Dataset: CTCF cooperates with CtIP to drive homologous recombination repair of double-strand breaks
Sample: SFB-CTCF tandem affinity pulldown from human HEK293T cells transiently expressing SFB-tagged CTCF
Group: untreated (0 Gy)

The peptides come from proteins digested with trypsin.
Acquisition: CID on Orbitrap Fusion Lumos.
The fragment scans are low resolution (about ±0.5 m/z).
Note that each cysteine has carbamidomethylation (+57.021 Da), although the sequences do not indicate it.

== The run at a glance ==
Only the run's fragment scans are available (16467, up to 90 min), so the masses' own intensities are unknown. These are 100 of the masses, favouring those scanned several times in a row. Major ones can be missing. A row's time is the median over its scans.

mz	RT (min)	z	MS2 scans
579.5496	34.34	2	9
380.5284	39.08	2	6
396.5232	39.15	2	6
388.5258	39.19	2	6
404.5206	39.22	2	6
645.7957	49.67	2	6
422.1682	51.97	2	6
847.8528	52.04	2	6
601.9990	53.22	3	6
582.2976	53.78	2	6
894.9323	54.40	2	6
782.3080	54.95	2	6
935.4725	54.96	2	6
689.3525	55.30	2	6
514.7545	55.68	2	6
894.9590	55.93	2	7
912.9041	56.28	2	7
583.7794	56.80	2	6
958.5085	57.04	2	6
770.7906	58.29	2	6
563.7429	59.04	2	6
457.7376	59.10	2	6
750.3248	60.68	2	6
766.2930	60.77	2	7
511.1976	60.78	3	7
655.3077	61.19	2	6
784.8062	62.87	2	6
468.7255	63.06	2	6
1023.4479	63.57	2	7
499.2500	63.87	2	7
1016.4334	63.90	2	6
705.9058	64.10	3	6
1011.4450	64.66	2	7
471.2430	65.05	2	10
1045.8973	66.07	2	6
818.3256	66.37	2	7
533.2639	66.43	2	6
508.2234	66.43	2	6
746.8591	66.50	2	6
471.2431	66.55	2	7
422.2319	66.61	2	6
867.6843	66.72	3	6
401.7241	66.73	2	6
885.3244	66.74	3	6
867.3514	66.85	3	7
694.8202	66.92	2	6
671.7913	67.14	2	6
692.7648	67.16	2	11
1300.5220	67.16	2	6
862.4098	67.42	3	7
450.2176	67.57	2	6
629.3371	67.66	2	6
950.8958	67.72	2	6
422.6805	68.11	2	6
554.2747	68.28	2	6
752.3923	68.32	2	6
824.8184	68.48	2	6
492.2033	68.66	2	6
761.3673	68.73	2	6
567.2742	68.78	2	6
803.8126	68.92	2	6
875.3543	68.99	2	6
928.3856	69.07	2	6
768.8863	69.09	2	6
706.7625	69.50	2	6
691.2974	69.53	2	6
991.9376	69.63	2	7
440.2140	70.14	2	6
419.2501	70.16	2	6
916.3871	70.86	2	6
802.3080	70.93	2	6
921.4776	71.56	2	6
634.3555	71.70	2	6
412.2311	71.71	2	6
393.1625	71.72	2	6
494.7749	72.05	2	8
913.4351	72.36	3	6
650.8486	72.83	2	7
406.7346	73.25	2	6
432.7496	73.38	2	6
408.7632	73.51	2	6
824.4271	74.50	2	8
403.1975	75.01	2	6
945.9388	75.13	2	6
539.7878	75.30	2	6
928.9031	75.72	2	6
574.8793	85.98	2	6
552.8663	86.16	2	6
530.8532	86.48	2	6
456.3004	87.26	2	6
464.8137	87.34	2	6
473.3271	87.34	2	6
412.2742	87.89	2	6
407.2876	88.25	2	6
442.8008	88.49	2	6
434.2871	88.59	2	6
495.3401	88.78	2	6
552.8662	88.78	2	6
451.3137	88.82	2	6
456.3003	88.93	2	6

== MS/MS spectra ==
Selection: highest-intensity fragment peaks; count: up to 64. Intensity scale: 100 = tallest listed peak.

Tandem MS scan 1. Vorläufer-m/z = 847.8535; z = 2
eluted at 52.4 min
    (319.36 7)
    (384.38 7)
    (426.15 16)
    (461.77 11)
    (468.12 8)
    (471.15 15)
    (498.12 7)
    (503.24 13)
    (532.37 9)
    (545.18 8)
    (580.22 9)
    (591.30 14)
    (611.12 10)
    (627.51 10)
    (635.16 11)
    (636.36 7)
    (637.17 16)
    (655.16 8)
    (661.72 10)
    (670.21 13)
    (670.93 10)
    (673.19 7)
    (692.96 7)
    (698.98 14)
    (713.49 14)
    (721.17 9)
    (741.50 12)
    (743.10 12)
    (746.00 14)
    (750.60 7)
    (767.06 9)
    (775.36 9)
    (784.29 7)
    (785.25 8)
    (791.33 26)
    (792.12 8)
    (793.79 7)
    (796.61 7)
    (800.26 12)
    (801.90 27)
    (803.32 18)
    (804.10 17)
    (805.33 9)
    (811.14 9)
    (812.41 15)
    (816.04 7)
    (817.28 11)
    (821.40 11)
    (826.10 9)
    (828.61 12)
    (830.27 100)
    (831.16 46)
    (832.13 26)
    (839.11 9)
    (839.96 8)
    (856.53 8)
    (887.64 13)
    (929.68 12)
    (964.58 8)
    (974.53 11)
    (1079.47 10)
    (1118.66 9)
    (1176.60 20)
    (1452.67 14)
Peak labels: 319.36 [y(3)], 713.49 [y(7)], 800.26 [y(8)], 887.64 [y(9)], 974.53 [y(10)], 1118.66 [y(12)], 670.21 [y(14) 2+], 1452.67 [y(16)], 721.17 [b(8)], 503.24 [b(5)-NH3], 964.58 [b(11)-H2O], 791.33 [b(9)-NH3 or y(17) 2+], 839.11 [precursor-H2O 2+]
Matches:
* NQGGYGGSSSSSSYGSGR [very high, 99%]
Source protein: Heterogeneous nuclear ribonucleoprotein A1 (HNRNPA1, P09651) (or a close relative)

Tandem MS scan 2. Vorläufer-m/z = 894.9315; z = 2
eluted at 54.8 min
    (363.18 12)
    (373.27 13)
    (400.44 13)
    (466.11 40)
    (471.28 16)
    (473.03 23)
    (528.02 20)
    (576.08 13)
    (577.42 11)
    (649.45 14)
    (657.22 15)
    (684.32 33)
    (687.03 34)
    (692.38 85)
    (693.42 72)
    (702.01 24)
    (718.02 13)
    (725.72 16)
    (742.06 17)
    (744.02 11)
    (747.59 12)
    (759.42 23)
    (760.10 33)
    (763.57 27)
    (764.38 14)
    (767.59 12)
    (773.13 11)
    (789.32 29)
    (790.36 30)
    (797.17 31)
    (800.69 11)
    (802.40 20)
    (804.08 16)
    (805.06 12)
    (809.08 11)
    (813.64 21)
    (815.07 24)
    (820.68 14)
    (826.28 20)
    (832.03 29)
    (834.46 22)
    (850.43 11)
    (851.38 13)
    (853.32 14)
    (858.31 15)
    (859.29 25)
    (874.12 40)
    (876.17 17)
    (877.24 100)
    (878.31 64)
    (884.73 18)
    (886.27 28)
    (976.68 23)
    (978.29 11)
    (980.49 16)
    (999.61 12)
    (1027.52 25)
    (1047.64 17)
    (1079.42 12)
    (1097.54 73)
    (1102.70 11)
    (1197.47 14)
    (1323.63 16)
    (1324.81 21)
Peak labels: 466.11 [y(4)], 692.38 [y(6)], 763.57 [y(7)], 834.46 [y(8)], 976.68 [y(10)], 1047.64 [y(11)], 809.08 [y(18) 2+], 1097.54 [b(14)], 1323.63 [b(16)], 577.42 [y(5)-H2O], 886.27 [precursor-H2O 2+], 764.38 [y(7) isotope]
Matches:
* GDNQAGGAAAAAAAPEPPPR [high, 90%]
Source protein: Insulin receptor substrate 4 (IRS4, O14654)

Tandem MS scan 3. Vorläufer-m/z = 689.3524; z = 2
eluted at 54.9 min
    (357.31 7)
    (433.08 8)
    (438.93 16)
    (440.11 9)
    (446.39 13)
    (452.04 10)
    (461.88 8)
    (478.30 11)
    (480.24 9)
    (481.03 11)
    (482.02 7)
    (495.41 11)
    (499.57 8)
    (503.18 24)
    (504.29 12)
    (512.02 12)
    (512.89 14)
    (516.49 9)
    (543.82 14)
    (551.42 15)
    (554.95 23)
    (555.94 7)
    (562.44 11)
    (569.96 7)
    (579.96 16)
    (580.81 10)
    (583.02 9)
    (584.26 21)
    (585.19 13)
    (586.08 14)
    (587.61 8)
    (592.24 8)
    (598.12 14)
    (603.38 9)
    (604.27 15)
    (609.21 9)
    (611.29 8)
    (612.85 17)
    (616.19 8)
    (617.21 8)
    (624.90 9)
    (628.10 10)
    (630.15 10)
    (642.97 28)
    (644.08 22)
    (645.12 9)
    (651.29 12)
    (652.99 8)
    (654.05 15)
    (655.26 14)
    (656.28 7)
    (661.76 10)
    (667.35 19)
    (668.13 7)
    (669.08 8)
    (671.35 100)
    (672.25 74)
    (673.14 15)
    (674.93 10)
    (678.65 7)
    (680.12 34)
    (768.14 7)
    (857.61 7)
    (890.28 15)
Peak labels: 503.18 [y(5)], 604.27 [y(6)], 357.31 [b(4)-H2O], 857.61 [b(10)-H2O], 446.39 [y(4) or b(5)], 680.12 [precursor-H2O 2+]
Matches:
* TTTAAAVASTGPSSR [high, 90%]
Source protein: Microtubule-associated protein 4 (MAP4, P27816)

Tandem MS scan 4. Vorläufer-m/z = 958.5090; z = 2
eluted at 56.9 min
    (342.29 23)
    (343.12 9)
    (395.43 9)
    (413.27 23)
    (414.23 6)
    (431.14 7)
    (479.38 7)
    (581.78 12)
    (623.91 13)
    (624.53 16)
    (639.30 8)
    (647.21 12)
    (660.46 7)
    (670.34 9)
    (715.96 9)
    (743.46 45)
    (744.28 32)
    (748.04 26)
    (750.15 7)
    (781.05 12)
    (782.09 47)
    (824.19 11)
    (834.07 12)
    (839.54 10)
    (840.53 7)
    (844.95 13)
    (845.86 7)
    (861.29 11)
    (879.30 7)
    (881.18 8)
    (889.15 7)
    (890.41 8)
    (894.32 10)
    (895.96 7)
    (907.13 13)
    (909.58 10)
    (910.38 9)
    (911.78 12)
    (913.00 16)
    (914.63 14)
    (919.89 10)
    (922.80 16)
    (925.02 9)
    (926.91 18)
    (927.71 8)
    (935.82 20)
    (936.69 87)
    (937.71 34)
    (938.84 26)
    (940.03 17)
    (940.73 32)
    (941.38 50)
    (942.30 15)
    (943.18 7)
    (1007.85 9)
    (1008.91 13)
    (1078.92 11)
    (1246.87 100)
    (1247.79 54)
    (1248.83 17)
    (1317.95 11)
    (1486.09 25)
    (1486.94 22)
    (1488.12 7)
Peak labels: 839.54 [y(8)], 936.69 [y(9)], 1007.85 [y(10)], 1078.92 [y(11)], 1246.87 [y(13)], 623.91 [y(13) 2+], 1317.95 [y(14)], 1486.09 [y(16)], 743.46 [y(16) 2+], 894.32 [y(19) 2+], 431.14 [b(4)], 670.34 [b(7)], 909.58 [b(10)], 342.29 [b(3)-H2O], 413.27 [b(4)-H2O], 937.71 [y(9) isotope], 1247.79 [y(13) isotope], 1486.94 [y(16) isotope]
Matches:
* (ac)-SETAPAAPAAAPPAEKAPVK [very high, 99%]
Source protein: Histone H1.2 (H1-2, P16403)

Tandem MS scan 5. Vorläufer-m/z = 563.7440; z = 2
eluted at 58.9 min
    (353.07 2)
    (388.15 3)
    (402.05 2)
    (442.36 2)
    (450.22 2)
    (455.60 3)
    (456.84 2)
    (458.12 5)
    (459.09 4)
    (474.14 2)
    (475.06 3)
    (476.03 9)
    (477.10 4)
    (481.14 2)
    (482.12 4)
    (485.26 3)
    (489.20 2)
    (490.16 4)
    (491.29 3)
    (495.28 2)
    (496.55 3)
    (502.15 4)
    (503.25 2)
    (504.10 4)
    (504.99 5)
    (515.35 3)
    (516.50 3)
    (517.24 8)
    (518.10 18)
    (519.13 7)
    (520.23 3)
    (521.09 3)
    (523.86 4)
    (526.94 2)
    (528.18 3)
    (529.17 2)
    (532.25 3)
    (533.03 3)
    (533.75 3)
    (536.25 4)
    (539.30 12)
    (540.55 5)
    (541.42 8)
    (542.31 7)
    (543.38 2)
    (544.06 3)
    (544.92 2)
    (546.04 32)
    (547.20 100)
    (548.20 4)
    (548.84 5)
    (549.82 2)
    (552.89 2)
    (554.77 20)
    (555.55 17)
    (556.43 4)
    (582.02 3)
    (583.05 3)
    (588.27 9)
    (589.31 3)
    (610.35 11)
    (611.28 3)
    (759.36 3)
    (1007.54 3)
Peak labels: 539.30 [y(5)], 610.35 [y(6)], 388.15 [b(3)], 517.24 [b(4)], 588.27 [b(5)], 759.36 [b(7)], 1007.54 [b(9)], 489.20 [a(4)], 554.77 [precursor-H2O 2+], 589.31 [b(5) isotope], 611.28 [y(6) isotope]
Matches:
* SNWEAGNTFT [very high, 99%]

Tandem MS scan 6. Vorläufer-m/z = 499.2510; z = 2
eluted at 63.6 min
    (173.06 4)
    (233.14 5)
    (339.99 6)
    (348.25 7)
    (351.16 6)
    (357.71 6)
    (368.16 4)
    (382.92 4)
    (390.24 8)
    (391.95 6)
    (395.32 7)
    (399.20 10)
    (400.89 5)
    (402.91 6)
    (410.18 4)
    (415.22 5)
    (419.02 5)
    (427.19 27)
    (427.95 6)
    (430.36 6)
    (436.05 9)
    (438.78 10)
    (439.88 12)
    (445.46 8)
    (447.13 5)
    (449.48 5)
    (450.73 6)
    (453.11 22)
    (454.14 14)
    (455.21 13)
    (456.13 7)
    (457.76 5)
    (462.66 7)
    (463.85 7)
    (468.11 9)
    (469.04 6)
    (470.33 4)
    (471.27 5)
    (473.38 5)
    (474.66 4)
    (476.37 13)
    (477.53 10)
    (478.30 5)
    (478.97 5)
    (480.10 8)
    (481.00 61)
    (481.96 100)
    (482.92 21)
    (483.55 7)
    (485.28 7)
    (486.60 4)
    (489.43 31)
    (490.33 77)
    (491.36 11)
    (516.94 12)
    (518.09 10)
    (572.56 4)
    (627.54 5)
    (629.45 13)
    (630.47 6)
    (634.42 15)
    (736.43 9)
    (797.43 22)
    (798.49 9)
Peak labels: 348.25 [y(3)], 634.42 [y(6)], 797.43 [y(7)], 399.20 [y(7) 2+], 173.06 [a(2)], 490.33 [precursor-H2O 2+], 798.49 [y(7) isotope]
Matches:
* LSYNTASNK [high, 95%]
Source protein: Large ribosomal subunit protein eL34 (RPL34, P49207)

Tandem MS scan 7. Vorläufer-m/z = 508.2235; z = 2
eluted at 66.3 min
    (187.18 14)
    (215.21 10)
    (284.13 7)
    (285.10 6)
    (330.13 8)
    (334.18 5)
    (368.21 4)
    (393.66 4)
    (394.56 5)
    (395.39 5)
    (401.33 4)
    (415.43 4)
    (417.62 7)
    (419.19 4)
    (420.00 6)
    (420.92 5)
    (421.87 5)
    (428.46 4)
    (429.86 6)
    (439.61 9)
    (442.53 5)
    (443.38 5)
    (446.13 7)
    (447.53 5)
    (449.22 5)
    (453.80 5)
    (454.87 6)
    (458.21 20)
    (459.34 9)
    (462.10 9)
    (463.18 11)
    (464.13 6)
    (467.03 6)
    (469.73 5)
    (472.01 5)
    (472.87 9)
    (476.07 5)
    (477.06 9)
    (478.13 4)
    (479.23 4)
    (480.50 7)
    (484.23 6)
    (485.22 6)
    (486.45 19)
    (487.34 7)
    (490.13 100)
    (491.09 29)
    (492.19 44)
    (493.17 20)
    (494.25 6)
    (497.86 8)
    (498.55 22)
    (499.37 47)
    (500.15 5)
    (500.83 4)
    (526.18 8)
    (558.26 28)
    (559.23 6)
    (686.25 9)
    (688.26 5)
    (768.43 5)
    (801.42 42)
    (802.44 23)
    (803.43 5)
Peak labels: 558.26 [y(4)], 686.25 [y(6)], 801.42 [y(7)], 215.21 [b(2)], 330.13 [b(3)], 458.21 [b(5)], 768.43 [b(7)], 187.18 [a(2)], 499.37 [precursor-H2O 2+], 559.23 [y(4) isotope], 802.44 [y(7) isotope]
Matches:
* DVDGAYM(ox)TK [very high, 98%]
Source protein: Keratin, type II cytoskeletal 1 (KRT1, P04264) (or a close relative), a common contaminant

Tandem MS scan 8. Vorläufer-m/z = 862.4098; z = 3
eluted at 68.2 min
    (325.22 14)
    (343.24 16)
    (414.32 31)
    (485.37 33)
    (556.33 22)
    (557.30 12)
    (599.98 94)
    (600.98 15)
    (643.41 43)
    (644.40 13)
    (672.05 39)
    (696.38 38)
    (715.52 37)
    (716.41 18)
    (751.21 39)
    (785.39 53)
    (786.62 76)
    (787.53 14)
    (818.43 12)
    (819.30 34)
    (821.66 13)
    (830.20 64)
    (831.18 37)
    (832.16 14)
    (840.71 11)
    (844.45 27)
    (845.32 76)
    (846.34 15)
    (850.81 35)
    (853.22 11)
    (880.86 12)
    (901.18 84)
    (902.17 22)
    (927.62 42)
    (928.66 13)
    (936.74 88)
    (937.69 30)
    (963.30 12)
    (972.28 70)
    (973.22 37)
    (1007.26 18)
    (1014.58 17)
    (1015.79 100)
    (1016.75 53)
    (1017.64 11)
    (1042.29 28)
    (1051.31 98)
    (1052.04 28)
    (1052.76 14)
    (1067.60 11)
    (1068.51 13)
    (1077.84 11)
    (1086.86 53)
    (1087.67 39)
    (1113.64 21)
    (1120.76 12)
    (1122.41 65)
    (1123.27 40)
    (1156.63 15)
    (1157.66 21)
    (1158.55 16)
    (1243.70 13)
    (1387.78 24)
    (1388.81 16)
Peak labels: 599.98 [y(13) 2+], 672.05 [y(15) 2+], 715.52 [y(16) 2+], 751.21 [y(17) 2+], 786.62 [y(18) 2+], 830.20 [y(19) 2+], 901.18 [y(21) 2+], 936.74 [y(22) 2+], 972.28 [y(23) 2+], 1015.79 [y(24) 2+], 1051.31 [y(25) 2+], 1086.86 [y(26) 2+], 1122.41 [y(27) 2+], 1157.66 [y(28) 2+], 343.24 [b(4)], 414.32 [b(5)], 485.37 [b(6)], 556.33 [b(7)], 643.41 [b(8)], 785.39 [b(10)], 927.62 [b(12)], 1014.58 [b(13)], 1156.63 [b(15)], 1243.70 [b(16)], 1387.78 [b(18)], 1042.29 [y(25)-H2O 2+], 325.22 [b(4)-H2O], 696.38 [b(9)-H2O], 1067.60 [b(14)-H2O], 1077.84 [b(28) 2+ or y(26)-H2O 2+], 644.40 [b(8) isotope], 928.66 [b(12) isotope], 1388.81 [b(18) isotope]
Matches:
* (ac)-AASAAAASAAAASAASGSPGPGEGSAGGEKR [high, 90%]
Source protein: Transcription intermediary factor 1-beta (TRIM28, Q13263)

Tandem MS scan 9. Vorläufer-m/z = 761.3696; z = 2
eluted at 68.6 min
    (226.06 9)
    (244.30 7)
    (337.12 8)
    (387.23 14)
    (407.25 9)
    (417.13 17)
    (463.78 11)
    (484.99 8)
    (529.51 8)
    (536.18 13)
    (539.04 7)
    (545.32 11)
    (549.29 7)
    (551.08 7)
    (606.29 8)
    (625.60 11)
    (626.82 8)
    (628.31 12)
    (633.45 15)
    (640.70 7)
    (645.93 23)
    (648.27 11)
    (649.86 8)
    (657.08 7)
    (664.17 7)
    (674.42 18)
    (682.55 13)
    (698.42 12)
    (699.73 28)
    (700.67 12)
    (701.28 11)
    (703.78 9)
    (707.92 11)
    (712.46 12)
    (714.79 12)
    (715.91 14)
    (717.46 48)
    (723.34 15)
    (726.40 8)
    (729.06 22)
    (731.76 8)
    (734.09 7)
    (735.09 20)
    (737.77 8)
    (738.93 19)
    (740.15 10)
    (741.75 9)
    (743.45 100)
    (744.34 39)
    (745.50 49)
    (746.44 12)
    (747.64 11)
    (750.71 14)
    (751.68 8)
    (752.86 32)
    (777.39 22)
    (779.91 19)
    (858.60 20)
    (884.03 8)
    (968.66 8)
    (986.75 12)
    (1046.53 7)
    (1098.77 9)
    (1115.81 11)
Peak labels: 417.13 [y(3)], 545.32 [y(4)], 674.42 [y(5)], 745.50 [y(6)], 858.60 [y(7)], 986.75 [y(8)], 1115.81 [y(9)], 244.30 [b(2)], 407.25 [b(3)], 536.18 [b(4)], 664.17 [b(5)], 777.39 [b(6)], 968.66 [y(8)-H2O], 484.99 [y(8)-H2O 2+], 549.29 [y(9)-H2O 2+], 226.06 [b(2)-H2O], 752.86 [precursor-H2O 2+], 746.44 [y(6) isotope]
Matches:
* (fo)-SQYEQLAEQNRK [high, 90%]
Source protein: Keratin, type I cytoskeletal 10 (KRT10, P13645) (or a close relative), a common contaminant

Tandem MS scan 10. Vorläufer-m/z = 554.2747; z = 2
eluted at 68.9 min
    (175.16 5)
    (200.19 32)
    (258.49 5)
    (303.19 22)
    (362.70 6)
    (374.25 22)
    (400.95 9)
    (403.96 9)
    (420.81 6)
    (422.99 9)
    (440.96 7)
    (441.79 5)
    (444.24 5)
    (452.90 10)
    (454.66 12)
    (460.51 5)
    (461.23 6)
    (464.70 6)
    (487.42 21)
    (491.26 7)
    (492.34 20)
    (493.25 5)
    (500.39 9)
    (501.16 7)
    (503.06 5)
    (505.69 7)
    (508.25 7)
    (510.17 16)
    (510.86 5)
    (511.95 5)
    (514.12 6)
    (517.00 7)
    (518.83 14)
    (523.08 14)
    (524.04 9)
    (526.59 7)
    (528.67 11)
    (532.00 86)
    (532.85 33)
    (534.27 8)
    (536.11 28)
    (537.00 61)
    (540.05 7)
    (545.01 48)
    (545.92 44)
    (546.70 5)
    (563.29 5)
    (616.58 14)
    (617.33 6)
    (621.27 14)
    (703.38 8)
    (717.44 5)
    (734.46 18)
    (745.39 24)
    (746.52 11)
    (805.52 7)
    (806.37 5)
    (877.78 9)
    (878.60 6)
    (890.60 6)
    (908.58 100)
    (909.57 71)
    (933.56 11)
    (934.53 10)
Peak labels: 175.16 [y(1)], 303.19 [y(2)], 374.25 [y(3)], 487.42 [y(4)], 616.58 [y(5)], 745.39 [y(6)], 908.58 [y(7)], 518.83 [y(8) 2+], 200.19 [b(2)], 492.34 [b(4)], 621.27 [b(5)], 734.46 [b(6)], 805.52 [b(7)], 933.56 [b(8)], 890.60 [y(7)-H2O], 717.44 [b(6)-NH3], 545.01 [precursor-H2O 2+], 493.25 [b(4) isotope], 746.52 [y(6) isotope], 909.57 [y(7) isotope]
Matches:
* AQYEEIAQR [very high, 99%]
Source protein: Keratin, type II cytoskeletal 2 epidermal (KRT2, P35908) (or a close relative), a common contaminant

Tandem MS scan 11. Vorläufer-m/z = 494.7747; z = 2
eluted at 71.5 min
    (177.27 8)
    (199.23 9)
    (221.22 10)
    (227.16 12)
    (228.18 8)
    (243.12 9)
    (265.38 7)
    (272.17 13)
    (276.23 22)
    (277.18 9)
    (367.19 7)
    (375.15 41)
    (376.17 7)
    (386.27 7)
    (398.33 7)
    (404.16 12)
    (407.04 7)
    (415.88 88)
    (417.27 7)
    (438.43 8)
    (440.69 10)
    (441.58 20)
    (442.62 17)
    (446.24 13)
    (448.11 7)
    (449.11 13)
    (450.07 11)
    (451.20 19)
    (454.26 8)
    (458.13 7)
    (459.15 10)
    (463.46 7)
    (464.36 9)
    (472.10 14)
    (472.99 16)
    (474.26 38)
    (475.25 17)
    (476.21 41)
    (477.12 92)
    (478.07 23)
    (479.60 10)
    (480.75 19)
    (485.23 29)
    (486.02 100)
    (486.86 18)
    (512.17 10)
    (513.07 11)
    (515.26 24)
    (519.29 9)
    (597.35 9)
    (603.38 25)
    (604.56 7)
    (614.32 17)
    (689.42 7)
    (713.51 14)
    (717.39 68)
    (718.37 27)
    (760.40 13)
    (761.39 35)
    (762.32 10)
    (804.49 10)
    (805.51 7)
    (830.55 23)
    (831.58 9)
Peak labels: 276.23 [y(2)], 375.15 [y(3)], 474.26 [y(4)], 603.38 [y(5)], 717.39 [y(6)], 830.55 [y(7)], 415.88 [y(7) 2+], 272.17 [b(3)], 386.27 [b(4)], 515.26 [b(5)], 614.32 [b(6)], 713.51 [b(7)], 597.35 [b(6)-NH3], 486.02 [precursor-H2O 2+], 376.17 [y(3) isotope], 604.56 [y(5) isotope], 718.37 [y(6) isotope], 831.58 [y(7) isotope]
Matches:
* SAINEVVTR [very high, 99%]
Source protein: Large ribosomal subunit protein eL31 (RPL31, P62899)

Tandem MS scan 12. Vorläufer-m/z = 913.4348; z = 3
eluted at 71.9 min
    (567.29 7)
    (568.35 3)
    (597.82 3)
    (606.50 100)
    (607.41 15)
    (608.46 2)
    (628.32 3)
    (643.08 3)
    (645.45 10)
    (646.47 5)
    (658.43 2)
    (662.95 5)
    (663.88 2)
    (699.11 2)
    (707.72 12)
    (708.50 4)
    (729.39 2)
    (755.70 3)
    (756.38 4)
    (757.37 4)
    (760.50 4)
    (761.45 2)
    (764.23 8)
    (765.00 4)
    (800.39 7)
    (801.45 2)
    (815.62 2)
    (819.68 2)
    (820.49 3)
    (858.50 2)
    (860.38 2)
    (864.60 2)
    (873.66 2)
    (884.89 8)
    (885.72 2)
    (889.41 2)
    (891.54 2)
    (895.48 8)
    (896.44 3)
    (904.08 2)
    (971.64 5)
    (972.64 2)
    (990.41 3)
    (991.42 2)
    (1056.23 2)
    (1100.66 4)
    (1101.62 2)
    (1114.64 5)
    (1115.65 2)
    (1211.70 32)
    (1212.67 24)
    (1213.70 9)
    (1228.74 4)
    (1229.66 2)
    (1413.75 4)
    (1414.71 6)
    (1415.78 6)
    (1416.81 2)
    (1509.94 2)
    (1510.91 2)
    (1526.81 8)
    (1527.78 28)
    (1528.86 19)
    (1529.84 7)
Peak labels: 645.45 [y(5)], 760.50 [y(6)], 889.41 [y(7)], 1114.64 [y(9)], 1211.70 [y(10)], 662.95 [y(11) 2+], 1056.23 [y(18) 2+], 757.37 [b(8)], 858.50 [b(9)], 971.64 [b(10)], 1100.66 [b(11)], 1228.74 [b(12)], 1414.71 [b(14)], 707.72 [b(14) 2+], 1527.78 [b(15)], 764.23 [b(15) 2+], 646.47 [y(5) isotope], 761.45 [y(6) isotope], 972.64 [b(10) isotope], 1101.62 [b(11) isotope], 1115.65 [y(9) isotope], 1212.67 [y(10) isotope], 1229.66 [b(12) isotope], 1415.78 [b(14) isotope], 1528.86 [b(15) isotope]
Matches:
* VGAN(deam)GEVETLEQGELPPQEDPSWQK [high, 90%]
Source protein: Transcriptional repressor CTCF (CTCF, P49711)

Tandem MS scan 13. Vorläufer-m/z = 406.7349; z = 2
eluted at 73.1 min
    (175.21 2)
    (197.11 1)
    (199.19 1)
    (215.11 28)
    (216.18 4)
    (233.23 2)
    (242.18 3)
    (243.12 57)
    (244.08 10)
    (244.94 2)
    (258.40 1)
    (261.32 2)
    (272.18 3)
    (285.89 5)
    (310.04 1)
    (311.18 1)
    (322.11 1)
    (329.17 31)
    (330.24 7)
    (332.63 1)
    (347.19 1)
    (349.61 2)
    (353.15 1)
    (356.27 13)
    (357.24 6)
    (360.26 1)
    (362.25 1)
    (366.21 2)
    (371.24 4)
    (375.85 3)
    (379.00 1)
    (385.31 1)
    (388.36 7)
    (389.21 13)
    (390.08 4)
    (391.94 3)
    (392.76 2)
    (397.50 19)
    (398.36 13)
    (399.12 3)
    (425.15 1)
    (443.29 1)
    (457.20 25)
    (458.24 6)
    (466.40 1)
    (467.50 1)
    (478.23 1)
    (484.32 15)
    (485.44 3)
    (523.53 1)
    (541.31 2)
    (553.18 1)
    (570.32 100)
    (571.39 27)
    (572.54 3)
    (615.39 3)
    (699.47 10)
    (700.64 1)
Peak labels: 175.21 [y(1)], 272.18 [y(2)], 329.17 [y(3)], 457.20 [y(4)], 570.32 [y(5)], 699.47 [y(6)], 243.12 [b(2)], 356.27 [b(3)], 484.32 [b(4)], 541.31 [b(5)], 215.11 [a(2)], 397.50 [precursor-H2O 2+], 458.24 [y(4) isotope], 485.44 [b(4) isotope], 571.39 [y(5) isotope], 700.64 [y(6) isotope]
Matches:
* LELQGPR [very high, 99%]
Source protein: Nucleolin (NCL, P19338) (or a close relative)

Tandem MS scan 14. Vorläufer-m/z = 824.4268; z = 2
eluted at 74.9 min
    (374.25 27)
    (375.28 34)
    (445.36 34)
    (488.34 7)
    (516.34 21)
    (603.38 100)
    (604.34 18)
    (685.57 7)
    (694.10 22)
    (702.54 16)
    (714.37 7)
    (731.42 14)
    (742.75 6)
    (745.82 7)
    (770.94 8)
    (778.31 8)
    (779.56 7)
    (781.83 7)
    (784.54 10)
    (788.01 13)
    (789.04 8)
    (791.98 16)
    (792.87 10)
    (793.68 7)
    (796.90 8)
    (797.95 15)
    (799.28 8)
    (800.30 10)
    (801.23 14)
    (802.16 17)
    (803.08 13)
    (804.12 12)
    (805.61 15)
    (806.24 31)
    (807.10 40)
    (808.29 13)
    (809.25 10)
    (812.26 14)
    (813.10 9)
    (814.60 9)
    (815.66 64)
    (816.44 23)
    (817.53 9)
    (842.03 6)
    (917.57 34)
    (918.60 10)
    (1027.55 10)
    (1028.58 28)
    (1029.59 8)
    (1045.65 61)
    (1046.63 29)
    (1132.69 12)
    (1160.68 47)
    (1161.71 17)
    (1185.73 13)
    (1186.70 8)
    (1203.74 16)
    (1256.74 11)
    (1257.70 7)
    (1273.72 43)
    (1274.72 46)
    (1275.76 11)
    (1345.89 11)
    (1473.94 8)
Peak labels: 374.25 [y(3)], 445.36 [y(4)], 516.34 [y(5)], 702.54 [y(7)], 917.57 [y(9)], 1045.65 [y(10)], 1160.68 [y(11)], 1273.72 [y(12)], 694.10 [y(13) 2+], 375.28 [b(3)], 488.34 [b(4)], 731.42 [b(6)], 1132.69 [b(10)], 1203.74 [b(11)], 1274.72 [b(12)], 1345.89 [b(13)], 1473.94 [b(14)], 714.37 [b(6)-NH3], 1027.55 [b(9)-H2O], 1185.73 [b(11)-H2O], 603.38 [y(6) or b(5)], 1028.58 [b(9)-NH3 or y(10)-NH3], 1256.74 [b(12)-H2O or y(12)-NH3], 815.66 [precursor-H2O 2+], 918.60 [y(9) isotope], 1046.63 [y(10) isotope], 1161.71 [y(11) isotope], 1275.76 [b(12) isotope]
Matches:
* NFILDQTNVSAAAQR [very high, 99%]
Source protein: Heterogeneous nuclear ribonucleoprotein U (HNRNPU, Q00839)

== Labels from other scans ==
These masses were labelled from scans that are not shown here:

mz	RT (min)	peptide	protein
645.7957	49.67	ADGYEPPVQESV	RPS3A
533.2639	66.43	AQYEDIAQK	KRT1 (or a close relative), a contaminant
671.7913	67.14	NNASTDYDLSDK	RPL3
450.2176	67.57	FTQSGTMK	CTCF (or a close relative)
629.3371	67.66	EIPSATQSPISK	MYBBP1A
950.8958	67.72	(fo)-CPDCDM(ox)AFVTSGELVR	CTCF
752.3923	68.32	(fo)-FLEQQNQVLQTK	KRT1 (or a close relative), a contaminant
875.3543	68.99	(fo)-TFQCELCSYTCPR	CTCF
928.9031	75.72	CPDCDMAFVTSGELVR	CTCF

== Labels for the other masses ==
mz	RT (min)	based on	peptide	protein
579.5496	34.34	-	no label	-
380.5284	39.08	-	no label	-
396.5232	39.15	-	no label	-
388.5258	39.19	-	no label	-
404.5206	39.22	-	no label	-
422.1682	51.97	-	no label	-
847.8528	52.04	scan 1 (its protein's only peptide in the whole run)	NQGGYGGSSSSSSYGSGR	HNRNPA1 (or a close relative) (rests on one peptide)
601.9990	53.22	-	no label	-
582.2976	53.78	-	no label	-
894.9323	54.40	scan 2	GDNQAGGAAAAAAAPEPPPR	IRS4
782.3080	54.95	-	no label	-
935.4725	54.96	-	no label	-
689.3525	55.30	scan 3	TTTAAAVASTGPSSR	MAP4
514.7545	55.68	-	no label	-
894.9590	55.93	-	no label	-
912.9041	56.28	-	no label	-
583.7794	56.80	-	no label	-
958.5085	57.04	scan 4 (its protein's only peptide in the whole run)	(ac)-SETAPAAPAAAPPAEKAPVK	H1-2 (rests on one peptide)
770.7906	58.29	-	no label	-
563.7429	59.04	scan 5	SNWEAGNTFT	-
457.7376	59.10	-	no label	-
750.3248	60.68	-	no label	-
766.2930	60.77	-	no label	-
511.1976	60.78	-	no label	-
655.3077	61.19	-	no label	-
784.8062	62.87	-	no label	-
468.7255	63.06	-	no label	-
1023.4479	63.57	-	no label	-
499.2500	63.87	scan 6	LSYNTASNK	RPL34
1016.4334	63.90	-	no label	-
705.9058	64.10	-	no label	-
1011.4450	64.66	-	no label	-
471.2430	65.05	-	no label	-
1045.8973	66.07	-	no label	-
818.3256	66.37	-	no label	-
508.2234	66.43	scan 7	DVDGAYM(ox)TK	KRT1 (or a close relative), a contaminant
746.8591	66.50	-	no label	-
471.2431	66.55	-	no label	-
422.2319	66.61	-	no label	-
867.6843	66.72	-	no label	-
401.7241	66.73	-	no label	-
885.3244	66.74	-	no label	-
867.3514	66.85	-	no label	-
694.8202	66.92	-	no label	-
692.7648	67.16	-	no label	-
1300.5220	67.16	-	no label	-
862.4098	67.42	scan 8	(ac)-AASAAAASAAAASAASGSPGPGEGSAGGEKR	TRIM28
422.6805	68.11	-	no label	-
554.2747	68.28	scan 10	AQYEEIAQR	KRT2 (or a close relative), a contaminant
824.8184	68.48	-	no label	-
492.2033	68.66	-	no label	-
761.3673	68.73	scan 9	(fo)-SQYEQLAEQNRK	KRT10 (or a close relative), a contaminant
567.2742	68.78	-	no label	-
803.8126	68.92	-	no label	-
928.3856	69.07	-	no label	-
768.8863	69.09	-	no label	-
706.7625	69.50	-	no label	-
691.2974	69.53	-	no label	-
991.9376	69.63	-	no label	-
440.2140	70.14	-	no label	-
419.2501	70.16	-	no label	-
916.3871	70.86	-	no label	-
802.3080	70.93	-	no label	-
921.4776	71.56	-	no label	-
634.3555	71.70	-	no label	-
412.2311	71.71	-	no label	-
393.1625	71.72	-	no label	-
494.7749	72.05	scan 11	SAINEVVTR	RPL31
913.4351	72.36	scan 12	VGAN(deam)GEVETLEQGELPPQEDPSWQK	CTCF
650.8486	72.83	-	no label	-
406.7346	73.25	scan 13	LELQGPR	NCL (or a close relative)
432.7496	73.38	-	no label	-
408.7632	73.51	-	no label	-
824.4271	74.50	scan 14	NFILDQTNVSAAAQR	HNRNPU
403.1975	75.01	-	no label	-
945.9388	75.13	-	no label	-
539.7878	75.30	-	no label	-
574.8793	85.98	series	likely a PEG-type polymer or detergent, one of a series 44.026 Da apart in neutral mass	-
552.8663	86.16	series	likely a PEG-type polymer or detergent, one of a series 44.026 Da apart in neutral mass	-
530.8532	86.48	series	likely a PEG-type polymer or detergent, one of a series 44.026 Da apart in neutral mass	-
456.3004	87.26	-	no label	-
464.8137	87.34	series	likely a PEG-type polymer or detergent, one of a series 44.026 Da apart in neutral mass	-
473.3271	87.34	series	likely a PEG-type polymer or detergent, one of a series 44.026 Da apart in neutral mass	-
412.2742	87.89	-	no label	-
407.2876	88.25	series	likely a PEG-type polymer or detergent, one of a series 44.026 Da apart in neutral mass	-
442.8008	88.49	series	likely a PEG-type polymer or detergent, one of a series 44.026 Da apart in neutral mass	-
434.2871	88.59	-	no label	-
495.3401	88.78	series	likely a PEG-type polymer or detergent, one of a series 44.026 Da apart in neutral mass	-
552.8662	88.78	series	likely a PEG-type polymer or detergent, one of a series 44.026 Da apart in neutral mass	-
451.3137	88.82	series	likely a PEG-type polymer or detergent, one of a series 44.026 Da apart in neutral mass	-
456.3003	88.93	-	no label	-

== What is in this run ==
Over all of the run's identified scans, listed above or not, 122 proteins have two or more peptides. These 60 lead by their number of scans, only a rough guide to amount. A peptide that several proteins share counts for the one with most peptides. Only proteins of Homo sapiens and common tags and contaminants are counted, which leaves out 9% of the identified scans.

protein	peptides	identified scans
Transcriptional repressor CTCF (CTCF, P49711)	17	135
Keratin, type II cytoskeletal 1 (KRT1, P04264), a common contaminant	25	111
Trypsin (P00761, Sus scrofa), a common contaminant	5	100
Heterogeneous nuclear ribonucleoprotein U (HNRNPU, Q00839)	28	86
ATP-dependent RNA helicase A (DHX9, Q08211)	27	80
Keratin, type I cytoskeletal 10 (KRT10, P13645), a common contaminant	20	71
Heat shock 70 kDa protein 1A (HSPA1A, P0DMV8)	19	63
Keratin, type I cytoskeletal 9 (KRT9, P35527), a common contaminant	12	63
Nucleolin (NCL, P19338)	27	53
Heat shock cognate 71 kDa protein (HSPA8, P11142)	16	31
Poly [ADP-ribose] polymerase 1 (PARP1, P09874)	15	31
Large ribosomal subunit protein eL31 (RPL31, P62899)	3	27
Small ribosomal subunit protein eS19 (RPS19, P39019)	7	26
Keratin, type II cytoskeletal 2 epidermal (KRT2, P35908), a common contaminant	6	25
Small ribosomal subunit protein uS13 (RPS18, P62269)	6	23
Insulin receptor substrate 4 (IRS4, O14654)	11	21
Caprin-1 (CAPRIN1, Q14444)	6	21
Nucleolar RNA helicase 2 (DDX21, Q9NR30)	13	19
Small ribosomal subunit protein eS1 (RPS3A, P61247)	7	19
Histone H1.4 (H1-4, P10412)	6	18
Small ribosomal subunit protein uS11 (RPS14, P62263)	2	18
Probable ATP-dependent RNA helicase DDX5 (DDX5, P17844)	13	17
Heterogeneous nuclear ribonucleoprotein Q (SYNCRIP, O60506)	8	15
Large ribosomal subunit protein uL5 (RPL11, P62913)	4	15
Small ribosomal subunit protein eS8 (RPS8, P62241)	7	14
Microtubule-associated protein 4 (MAP4, P27816)	5	14
Small ribosomal subunit protein uS3 (RPS3, P23396)	5	14
Cytoskeleton-associated protein 5 (CKAP5, Q14008)	9	13
Small ribosomal subunit protein uS5 (RPS2, P15880)	7	13
Small ribosomal subunit protein uS9 (RPS16, P62249)	7	12
Small ribosomal subunit protein uS17 (RPS11, P62280)	7	12
Transcription intermediary factor 1-beta (TRIM28, Q13263)	5	12
Probable ATP-dependent RNA helicase DDX17 (DDX17, Q92841)	5	12
Immunoglobulin kappa variable 2D-26 (IGKV2D-26, A0A0A0MRZ7) (or a close relative)	4	12
Small ribosomal subunit protein eS6 (RPS6, P62753)	7	11
Large ribosomal subunit protein uL23 (RPL23A, P62750)	7	11
Endoplasmic reticulum chaperone BiP (HSPA5, P11021)	7	11
Cell division cycle 5-like protein (CDC5L, Q99459)	7	10
Interleukin enhancer-binding factor 3 (ILF3, Q12906)	7	10
ATP-dependent RNA helicase DHX30 (DHX30, Q7L2E3)	7	10
Ras GTPase-activating protein-binding protein 1 (G3BP1, Q13283)	5	10
Small ribosomal subunit protein eS25 (RPS25, P62851)	4	10
Small ribosomal subunit protein uS7 (RPS5, P46782)	3	10
Zinc finger CCCH-type antiviral protein 1 (ZC3HAV1, Q7Z2W4)	8	9
Myb-binding protein 1A (MYBBP1A, Q9BQG0)	7	9
Small ribosomal subunit protein uS15 (RPS13, P62277)	4	9
Small ribosomal subunit protein eS4, X isoform (RPS4X, P62701)	6	8
Large ribosomal subunit protein uL14 (RPL23, P62829)	5	8
Large ribosomal subunit protein uL3 (RPL3, P39023)	3	8
ATP-dependent RNA helicase DHX15 (DHX15, O43143)	5	7
Probable ATP-dependent RNA helicase DHX37 (DHX37, Q8IY37)	5	7
Large ribosomal subunit protein uL6 (RPL9, P32969)	4	7
Keratin, type I cytoskeletal 14 (KRT14, P02533), a common contaminant	4	7
Ubiquitin-ribosomal protein eS31 fusion protein (RPS27A, P62979)	3	7
Small ribosomal subunit protein eS24 (RPS24, P62847)	3	7
Large ribosomal subunit protein uL4 (RPL4, P36578)	3	7
Splicing factor, proline- and glutamine-rich (SFPQ, P23246)	2	7
Large ribosomal subunit protein uL15 (RPL27A, P46776)	2	7
Polypyrimidine tract-binding protein 1 (PTBP1, P26599)	6	6
Small ribosomal subunit protein uS4 (RPS9, P46781)	5	6